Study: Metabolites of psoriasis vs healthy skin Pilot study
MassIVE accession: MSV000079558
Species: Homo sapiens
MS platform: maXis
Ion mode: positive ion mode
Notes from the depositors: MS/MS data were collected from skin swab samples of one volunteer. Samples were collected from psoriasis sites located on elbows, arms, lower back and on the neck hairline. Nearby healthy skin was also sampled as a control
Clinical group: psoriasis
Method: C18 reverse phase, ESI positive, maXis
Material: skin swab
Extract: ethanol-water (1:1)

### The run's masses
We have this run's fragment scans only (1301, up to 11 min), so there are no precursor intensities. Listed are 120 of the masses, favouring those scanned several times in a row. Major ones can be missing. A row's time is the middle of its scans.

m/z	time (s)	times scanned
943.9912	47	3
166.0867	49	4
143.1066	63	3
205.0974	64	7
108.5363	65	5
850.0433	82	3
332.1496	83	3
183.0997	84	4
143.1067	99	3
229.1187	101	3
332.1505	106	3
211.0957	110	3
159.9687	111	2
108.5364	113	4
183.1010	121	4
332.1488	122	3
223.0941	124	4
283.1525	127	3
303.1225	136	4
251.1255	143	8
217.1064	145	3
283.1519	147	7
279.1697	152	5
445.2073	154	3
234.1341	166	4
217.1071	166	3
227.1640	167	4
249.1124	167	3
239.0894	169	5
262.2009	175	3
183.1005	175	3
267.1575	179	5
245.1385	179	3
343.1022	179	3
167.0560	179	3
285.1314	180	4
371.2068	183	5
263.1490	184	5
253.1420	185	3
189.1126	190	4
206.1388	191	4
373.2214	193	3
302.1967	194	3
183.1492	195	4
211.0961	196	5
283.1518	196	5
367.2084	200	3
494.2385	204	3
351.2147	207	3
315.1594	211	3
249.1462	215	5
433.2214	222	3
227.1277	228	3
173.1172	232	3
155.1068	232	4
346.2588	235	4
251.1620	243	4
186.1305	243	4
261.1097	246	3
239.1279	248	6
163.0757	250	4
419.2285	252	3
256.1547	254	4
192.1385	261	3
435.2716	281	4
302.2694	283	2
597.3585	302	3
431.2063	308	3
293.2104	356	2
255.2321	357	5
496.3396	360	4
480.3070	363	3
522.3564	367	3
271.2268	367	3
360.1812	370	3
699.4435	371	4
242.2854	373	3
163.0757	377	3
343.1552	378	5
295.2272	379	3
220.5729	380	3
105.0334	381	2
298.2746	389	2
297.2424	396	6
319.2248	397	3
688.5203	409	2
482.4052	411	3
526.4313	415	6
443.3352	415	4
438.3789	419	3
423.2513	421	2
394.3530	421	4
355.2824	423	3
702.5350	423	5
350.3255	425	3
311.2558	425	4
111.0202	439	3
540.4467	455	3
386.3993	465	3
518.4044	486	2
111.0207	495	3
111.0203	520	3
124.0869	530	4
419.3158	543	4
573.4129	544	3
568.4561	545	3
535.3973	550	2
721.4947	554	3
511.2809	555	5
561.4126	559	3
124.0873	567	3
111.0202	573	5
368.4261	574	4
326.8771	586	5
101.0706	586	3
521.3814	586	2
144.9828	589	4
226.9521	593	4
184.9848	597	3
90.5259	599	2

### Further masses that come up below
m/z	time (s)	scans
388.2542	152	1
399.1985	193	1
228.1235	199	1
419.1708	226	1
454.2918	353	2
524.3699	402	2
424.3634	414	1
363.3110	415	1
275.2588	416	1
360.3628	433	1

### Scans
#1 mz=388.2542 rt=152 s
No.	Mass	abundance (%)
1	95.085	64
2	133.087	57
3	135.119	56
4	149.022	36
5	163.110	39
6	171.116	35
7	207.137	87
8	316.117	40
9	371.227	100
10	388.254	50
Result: Tentatively Octaethylene glycol, OCCOCCOCCOCCOCCOCCOCCOCCO (C16H34O9, [M+NH4]+).

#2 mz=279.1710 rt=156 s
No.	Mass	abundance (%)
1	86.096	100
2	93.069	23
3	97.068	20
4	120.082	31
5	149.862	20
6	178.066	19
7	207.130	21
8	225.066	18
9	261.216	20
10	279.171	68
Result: Ion C15H23N2O3+, likely [M+H]+ of C15H22N2O3; structure open.

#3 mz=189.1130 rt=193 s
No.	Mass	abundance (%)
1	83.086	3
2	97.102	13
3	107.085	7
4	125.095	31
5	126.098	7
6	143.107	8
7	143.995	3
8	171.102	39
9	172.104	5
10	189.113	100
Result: Neutral formula C9H16O4 ([M+H]+); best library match Azelaic acid, SMILES O=C(O)CCCCCCCC(=O)O. Shorthand FA 9:1;O2.
Fragment ions:
83.086: C6H11+
97.102: C7H13+ loss of C2H4O4
107.085: C8H11+
125.095: C8H13O+ loss of CH2O2 + H2O
143.107: C8H15O2+ loss of CH2O2
171.102: C9H15O3+ loss of H2O
189.113: C9H17O4+ (precursor)

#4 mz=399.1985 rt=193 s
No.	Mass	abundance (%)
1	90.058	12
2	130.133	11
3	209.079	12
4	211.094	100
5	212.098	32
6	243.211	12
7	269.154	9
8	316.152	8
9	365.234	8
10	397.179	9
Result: Elutes with scan 3, and the two masses fit one molecule, C9H16O4, as [M+H]+ there and [2M+Na]+ here. Tentatively Azelaic acid, O=C(O)CCCCCCCC(=O)O (C9H16O4, [2M+Na]+). Class: Fatty Acyls. Another ion of the same compound would help confirm this.
Fragment ions:
209.079: C9H14NaO4+
211.094: C9H16NaO4+

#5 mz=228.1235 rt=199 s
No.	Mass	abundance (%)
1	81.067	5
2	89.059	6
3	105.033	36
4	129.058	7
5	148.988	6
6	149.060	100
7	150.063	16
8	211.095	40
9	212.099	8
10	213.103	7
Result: [M+NH4]+ of C11H14O4, probably 2-(2-Hydroxyethoxy)ethyl benzoate, O=C(OCCOCCO)c1ccccc1. Class: Benzene and substituted derivatives. This scan alone may not settle the call.
Structure candidates for C11H14O4 [M+NH4]+, most likely first:
2-(2-Hydroxyethoxy)ethyl benzoate, O=C(OCCOCCO)c1ccccc1 0.71
none of these 0.29
Fragment ions:
89.059: C4H9O2+ (*CCOCCO)
105.033: C7H5O+ benzoyl
149.060: C9H9O2+ (*CCOC(=O)c1ccccc1)

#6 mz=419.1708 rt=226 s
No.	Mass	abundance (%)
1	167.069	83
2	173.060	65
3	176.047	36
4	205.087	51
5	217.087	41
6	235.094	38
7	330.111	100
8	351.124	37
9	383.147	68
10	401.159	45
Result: Tentatively syringaresinol, COc1cc(C2OCC3C(c4cc(OC)c(O)c(OC)c4)OCC23)cc(OC)c1O (C22H26O8, [M+H]+).

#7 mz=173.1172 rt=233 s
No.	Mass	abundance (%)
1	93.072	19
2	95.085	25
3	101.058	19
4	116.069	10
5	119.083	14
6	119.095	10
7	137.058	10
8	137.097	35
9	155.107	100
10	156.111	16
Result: Ion C9H17O3+, likely [M+H]+ of C9H16O3; structure open. This scan alone may not settle the call.
Structure candidates for C9H16O3 [M+H]+, most likely first:
Hexacyclonate, O=C(O)CC1(CO)CCCCC1 0.22
6-(2-hydroxybutyl)oxan-2-one, CCC(O)CC1CCCC(=O)O1 0.08
FA 9:1+1O, O=CCCCCCCCC(=O)O 0.07
8-oxo-nonanoic acid, CC(=O)CCCCCCC(=O)O 0.06
none of these 0.57
Fragment ions:
95.085: C7H11+ loss of C2H6O3
137.097: C9H13O+ loss of 2 H2O
155.107: C9H15O2+ loss of H2O

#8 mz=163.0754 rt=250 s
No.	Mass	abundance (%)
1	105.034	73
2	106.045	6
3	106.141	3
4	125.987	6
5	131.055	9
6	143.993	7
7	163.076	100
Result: Ion C10H11O2+, likely [M+H]+ of C10H10O2; structure open.
Structure candidates for C10H10O2 [M+H]+, most likely first:
Allyl benzoate, C=CCOC(=O)c1ccccc1 0.27
Benzoylacetone, CC(=O)CC(=O)c1ccccc1 0.13
1-(7-methoxycyclohepta-1,3,4,6-tetraen-1-yl)ethanone, COC1=CC=C=CC=C1C(C)=O 0.10
none of these 0.50
Fragment ions:
105.034: C7H5O+ loss of C3H6O
163.076: C10H11O2+ (precursor)

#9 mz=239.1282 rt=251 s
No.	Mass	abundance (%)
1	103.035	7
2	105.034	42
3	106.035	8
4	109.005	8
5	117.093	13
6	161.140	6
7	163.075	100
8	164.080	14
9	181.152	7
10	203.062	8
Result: Ion C13H19O4+, likely [M+H]+ of C13H18O4; structure open. This scan alone may not settle the call.
Structure candidates for C13H18O4 [M+H]+, most likely first:
1-(2-hydroxypropoxy)propan-2-yl benzoate, CC(O)COCC(C)OC(=O)c1ccccc1 0.17
1-(1-hydroxypropan-2-yloxy)propan-2-yl benzoate, CC(CO)OCC(C)OC(=O)c1ccccc1 0.08
2-(2-hydroxypropoxy)propyl benzoate, CC(O)COC(C)COC(=O)c1ccccc1 0.08
3-(3-hydroxypropoxy)propyl benzoate, O=C(OCCCOCCCO)c1ccccc1 0.05
2-(1-hydroxypropan-2-yloxy)propyl benzoate, CC(CO)OC(C)COC(=O)c1ccccc1 0.04
none of these 0.58
Fragment ions:
105.034: C7H5O+
163.075: C10H11O2+ loss of C3H8O2

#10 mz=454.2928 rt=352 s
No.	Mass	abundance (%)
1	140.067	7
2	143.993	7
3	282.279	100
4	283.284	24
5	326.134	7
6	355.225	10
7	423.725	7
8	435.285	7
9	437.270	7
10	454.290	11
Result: [M+H]+ of C21H44NO7P; probably GPNAE 16:0, CCCCCCCCCCCCCCCC(=O)NCCOP(=O)(O)OCC(O)CO or a near isomer.
Fragment ions:
282.279: C18H36NO+
355.225: C16H36O6P+ loss of C5H9NO
454.290: C21H45NO7P+ (precursor)

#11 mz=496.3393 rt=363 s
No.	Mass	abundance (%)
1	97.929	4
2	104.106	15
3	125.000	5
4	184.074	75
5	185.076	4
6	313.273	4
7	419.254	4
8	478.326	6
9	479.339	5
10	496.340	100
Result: lysophosphatidylcholine; LPC 16:0; C24H50NO7P; [M+H]+.
Fragment ions:
104.106: C5H14NO+
125.000: C2H6O4P+
184.074: C5H15NO4P+
313.273: C19H37O3+
419.254: C21H40O6P+
496.340: C24H51NO7P+ (precursor)

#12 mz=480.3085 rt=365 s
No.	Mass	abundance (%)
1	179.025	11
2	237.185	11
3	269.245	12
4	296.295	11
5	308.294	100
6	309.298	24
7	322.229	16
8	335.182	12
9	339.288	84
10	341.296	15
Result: Fragments are those of a lysophosphatidylethanolamine. Mass fits LPE 18:1, C23H46NO7P, as [M+H]+.
Fragment ions:
237.185: C15H25O2+
296.295: C19H38NO+
308.294: C20H38NO+
339.288: C21H39O3+

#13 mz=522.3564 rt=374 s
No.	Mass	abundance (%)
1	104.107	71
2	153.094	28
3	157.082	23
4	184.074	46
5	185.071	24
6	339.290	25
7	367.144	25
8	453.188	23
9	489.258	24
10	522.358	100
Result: LPC 18:1, C26H52NO7P, [M+H]+; lysophosphatidylcholine by its class-specific fragments. The chain is known only by its carbons and double bonds.
Fragment ions:
104.107: C5H14NO+
184.074: C5H15NO4P+
339.290: C21H39O3+
522.358: C26H53NO7P+ (precursor)

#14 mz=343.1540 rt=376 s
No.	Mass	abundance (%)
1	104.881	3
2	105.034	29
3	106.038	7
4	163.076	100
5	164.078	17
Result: [M+H]+ of C20H22O5; a weak lead is Di(propylene glycol) dibenzoate, CC(COCC(C)OC(=O)c1ccccc1)OC(=O)c1ccccc1 or something close to it. This scan alone may not settle the call.
Structure candidates for C20H22O5 [M+H]+, most likely first:
Di(propylene glycol) dibenzoate, CC(COCC(C)OC(=O)c1ccccc1)OC(=O)c1ccccc1 0.39
2-(2-benzoyloxypropoxy)propyl benzoate, CC(COC(=O)c1ccccc1)OCC(C)OC(=O)c1ccccc1 0.06
3-(3-benzoyloxypropoxy)propyl benzoate, O=C(OCCCOCCCOC(=O)c1ccccc1)c1ccccc1 0.05
none of these 0.50
Fragment ions:
105.034: C7H5O+
163.076: C10H11O2+

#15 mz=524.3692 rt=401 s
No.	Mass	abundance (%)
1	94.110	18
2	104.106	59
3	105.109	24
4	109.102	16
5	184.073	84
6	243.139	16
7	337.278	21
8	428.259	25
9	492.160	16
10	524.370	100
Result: Fragments are those of a lysophosphatidylcholine. Mass fits LPC 18:0, C26H54NO7P, as [M+H]+.
Fragment ions:
104.106: C5H14NO+
109.102: C8H13+
184.073: C5H15NO4P+
524.370: C26H55NO7P+ (precursor)

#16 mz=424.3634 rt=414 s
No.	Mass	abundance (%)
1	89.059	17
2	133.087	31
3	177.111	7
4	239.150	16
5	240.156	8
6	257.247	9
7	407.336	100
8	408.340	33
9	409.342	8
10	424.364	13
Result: [M+NH4]+ of C22H46O6; probably Laureth-5, CCCCCCCCCCCCOCCOCCOCCOCCOCCO or a near isomer. This scan alone may not settle the call.
Fragment ions:
239.150: C10H23O6+
407.336: C22H47O6+ loss of NH3
424.364: C22H50NO6+ (precursor)

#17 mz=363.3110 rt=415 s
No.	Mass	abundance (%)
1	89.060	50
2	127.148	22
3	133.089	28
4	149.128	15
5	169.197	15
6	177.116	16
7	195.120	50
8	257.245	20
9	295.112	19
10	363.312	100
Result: [M+H]+ of C20H42O5; a weak lead is 3,6,9,12-Tetraoxatetracosan-1-ol, CCCCCCCCCCCCOCCOCCOCCOCCO or something close to it. Some main peaks are unassigned, so the spectrum may be mixed.

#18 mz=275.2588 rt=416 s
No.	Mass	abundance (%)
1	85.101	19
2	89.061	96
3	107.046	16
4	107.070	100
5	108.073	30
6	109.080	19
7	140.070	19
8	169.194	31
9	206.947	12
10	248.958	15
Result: [M+H]+ of C16H34O3; probably 2-(2-dodecoxyethoxy)ethanol, CCCCCCCCCCCCOCCOCCO or a near isomer.
Fragment ions:
85.101: C6H13+
107.070: C4H11O3+
169.194: C12H25+

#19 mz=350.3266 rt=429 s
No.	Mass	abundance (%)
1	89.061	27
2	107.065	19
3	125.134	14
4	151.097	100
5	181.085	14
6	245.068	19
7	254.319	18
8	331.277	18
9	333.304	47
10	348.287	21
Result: Ion C19H44NO4+, likely [M+NH4]+ of C19H40O4; structure open.

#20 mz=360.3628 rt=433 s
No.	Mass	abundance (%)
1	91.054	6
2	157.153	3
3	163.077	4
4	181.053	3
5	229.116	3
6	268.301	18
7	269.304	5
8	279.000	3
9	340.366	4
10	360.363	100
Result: [M]+ of C25H46N; a weak lead is Cetalkonium, CCCCCCCCCCCCCCCC[N+](C)(C)Cc1ccccc1 or something close to it.

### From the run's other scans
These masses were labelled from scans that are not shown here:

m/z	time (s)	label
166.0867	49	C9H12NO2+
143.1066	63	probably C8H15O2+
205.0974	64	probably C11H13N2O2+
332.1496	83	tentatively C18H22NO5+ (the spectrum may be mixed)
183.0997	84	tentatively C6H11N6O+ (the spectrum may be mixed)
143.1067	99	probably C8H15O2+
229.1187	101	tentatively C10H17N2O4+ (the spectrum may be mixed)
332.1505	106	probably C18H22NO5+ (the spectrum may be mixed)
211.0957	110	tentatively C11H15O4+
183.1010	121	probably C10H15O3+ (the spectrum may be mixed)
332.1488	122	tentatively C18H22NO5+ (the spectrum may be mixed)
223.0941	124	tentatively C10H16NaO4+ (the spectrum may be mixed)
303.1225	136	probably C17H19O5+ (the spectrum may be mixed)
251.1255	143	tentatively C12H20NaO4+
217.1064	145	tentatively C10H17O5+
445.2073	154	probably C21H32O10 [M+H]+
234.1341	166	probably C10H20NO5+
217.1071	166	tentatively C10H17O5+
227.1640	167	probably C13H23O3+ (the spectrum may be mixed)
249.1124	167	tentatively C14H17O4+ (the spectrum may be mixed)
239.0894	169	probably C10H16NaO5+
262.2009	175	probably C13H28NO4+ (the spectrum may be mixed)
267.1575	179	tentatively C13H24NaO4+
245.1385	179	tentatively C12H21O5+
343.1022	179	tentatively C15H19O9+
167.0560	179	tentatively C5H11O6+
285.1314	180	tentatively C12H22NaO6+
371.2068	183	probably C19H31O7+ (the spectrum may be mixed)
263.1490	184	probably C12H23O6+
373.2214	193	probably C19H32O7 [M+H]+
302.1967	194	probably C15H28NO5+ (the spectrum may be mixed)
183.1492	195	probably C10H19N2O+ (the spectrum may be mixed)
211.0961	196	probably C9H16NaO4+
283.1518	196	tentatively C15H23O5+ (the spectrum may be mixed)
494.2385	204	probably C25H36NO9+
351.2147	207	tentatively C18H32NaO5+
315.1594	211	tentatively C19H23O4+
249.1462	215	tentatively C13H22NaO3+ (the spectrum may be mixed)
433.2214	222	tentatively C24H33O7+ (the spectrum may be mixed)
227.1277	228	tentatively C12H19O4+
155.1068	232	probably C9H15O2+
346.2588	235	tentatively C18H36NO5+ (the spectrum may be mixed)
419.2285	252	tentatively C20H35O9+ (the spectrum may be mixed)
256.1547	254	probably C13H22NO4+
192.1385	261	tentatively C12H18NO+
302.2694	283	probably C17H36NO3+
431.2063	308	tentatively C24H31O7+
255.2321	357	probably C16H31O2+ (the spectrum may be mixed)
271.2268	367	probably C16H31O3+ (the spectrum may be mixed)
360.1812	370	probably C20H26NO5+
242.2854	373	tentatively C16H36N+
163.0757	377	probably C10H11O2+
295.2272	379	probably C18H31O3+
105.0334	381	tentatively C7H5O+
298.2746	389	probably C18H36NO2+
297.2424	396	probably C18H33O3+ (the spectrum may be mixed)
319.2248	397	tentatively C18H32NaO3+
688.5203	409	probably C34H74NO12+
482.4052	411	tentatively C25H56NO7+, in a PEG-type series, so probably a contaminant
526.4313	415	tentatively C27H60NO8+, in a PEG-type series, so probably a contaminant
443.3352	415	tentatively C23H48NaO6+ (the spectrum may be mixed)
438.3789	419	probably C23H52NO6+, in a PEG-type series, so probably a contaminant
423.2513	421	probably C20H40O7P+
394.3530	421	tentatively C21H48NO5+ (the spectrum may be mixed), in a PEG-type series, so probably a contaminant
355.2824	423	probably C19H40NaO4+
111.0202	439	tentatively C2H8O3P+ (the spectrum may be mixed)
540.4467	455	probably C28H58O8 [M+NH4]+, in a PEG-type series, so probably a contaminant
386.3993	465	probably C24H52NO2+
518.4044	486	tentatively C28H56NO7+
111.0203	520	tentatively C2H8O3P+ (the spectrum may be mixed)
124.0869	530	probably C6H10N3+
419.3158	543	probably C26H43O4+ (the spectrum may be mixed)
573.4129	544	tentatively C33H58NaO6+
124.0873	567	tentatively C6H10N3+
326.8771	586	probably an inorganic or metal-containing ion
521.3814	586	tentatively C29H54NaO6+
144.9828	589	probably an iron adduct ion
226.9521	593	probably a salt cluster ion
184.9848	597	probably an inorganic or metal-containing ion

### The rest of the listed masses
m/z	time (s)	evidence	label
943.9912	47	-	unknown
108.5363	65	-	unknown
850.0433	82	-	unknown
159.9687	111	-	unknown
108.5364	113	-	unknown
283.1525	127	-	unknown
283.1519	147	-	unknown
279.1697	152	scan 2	probably C15H22N2O3 [M+H]+
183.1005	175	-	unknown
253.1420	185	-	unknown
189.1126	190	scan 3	putatively Azelaic acid, C9H16O4 [M+H]+
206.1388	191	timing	probably [M+NH4]+ of the molecule that gives 189.1126 (putatively Azelaic acid)
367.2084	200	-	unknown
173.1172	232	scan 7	probably C9H16O3 [M+H]+
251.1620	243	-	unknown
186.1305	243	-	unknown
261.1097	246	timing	probably [M+Na]+ of the molecule that gives 239.1279 (C13H18O4)
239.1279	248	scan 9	probably C13H18O4 [M+H]+
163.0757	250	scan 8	probably C10H10O2 [M+H]+
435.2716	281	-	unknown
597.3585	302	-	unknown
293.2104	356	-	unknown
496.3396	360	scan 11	LPC 16:0, C24H50NO7P [M+H]+
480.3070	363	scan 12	LPE 18:1, C23H46NO7P [M+H]+
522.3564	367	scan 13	LPC 18:1, C26H52NO7P [M+H]+
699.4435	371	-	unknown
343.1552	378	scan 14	tentatively Di(propylene glycol) dibenzoate or an isomer, C20H22O5 [M+H]+, usually a lab contaminant
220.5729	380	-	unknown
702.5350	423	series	likely a PEG-type polymer or detergent, one of a series with steps of C2H4O
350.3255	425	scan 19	probably C19H40O4 [M+NH4]+, in a PEG-type series, so probably a contaminant
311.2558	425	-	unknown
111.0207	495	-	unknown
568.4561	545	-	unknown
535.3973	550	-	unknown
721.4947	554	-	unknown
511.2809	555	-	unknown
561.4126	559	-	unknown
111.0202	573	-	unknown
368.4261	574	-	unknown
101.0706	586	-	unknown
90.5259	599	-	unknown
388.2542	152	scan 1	tentatively Octaethylene glycol, C16H34O9 [M+NH4]+, usually a lab contaminant
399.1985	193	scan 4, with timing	probably [2M+Na]+ of the molecule that gives 189.1126 (putatively Azelaic acid)
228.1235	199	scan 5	likely 2-(2-Hydroxyethoxy)ethyl benzoate, C11H14O4 [M+NH4]+, usually a lab contaminant
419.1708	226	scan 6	tentatively syringaresinol, C22H26O8 [M+H]+
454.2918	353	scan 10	likely GPNAE 16:0 or an isomer, C21H44NO7P [M+H]+
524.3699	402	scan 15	LPC 18:0, C26H54NO7P [M+H]+
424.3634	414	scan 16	likely Laureth-5 or an isomer, C22H46O6 [M+NH4]+, usually a lab contaminant
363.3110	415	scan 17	tentatively 3,6,9,12-Tetraoxatetracosan-1-ol or an isomer, C20H42O5 [M+H]+ (the spectrum may be mixed), usually a lab contaminant
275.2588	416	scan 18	likely 2-(2-dodecoxyethoxy)ethanol or an isomer, C16H34O3 [M+H]+, usually a lab contaminant
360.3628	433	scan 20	tentatively Cetalkonium or an isomer, C25H46N [M]+, usually a lab contaminant

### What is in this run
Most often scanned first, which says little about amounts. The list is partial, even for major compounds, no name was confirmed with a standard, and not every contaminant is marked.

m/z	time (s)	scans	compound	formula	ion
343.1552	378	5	tentatively Di(propylene glycol) dibenzoate or an isomer, usually a lab contaminant	C20H22O5	[M+H]+
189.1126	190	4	putatively Azelaic acid	C9H16O4	[M+H]+
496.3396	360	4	LPC 16:0	C24H50NO7P	[M+H]+
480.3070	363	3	LPE 18:1	C23H46NO7P	[M+H]+
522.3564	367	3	LPC 18:1	C26H52NO7P	[M+H]+
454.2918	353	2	likely GPNAE 16:0 or an isomer	C21H44NO7P	[M+H]+
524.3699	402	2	LPC 18:0	C26H54NO7P	[M+H]+
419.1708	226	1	tentatively syringaresinol	C22H26O8	[M+H]+
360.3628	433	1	tentatively Cetalkonium or an isomer, usually a lab contaminant	C25H46N	[M]+
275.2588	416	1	likely 2-(2-dodecoxyethoxy)ethanol or an isomer, usually a lab contaminant	C16H34O3	[M+H]+
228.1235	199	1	likely 2-(2-Hydroxyethoxy)ethyl benzoate, usually a lab contaminant	C11H14O4	[M+NH4]+
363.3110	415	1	tentatively 3,6,9,12-Tetraoxatetracosan-1-ol or an isomer (the spectrum may be mixed), usually a lab contaminant	C20H42O5	[M+H]+
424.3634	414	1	likely Laureth-5 or an isomer, usually a lab contaminant	C22H46O6	[M+NH4]+
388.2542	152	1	tentatively Octaethylene glycol, usually a lab contaminant	C16H34O9	[M+NH4]+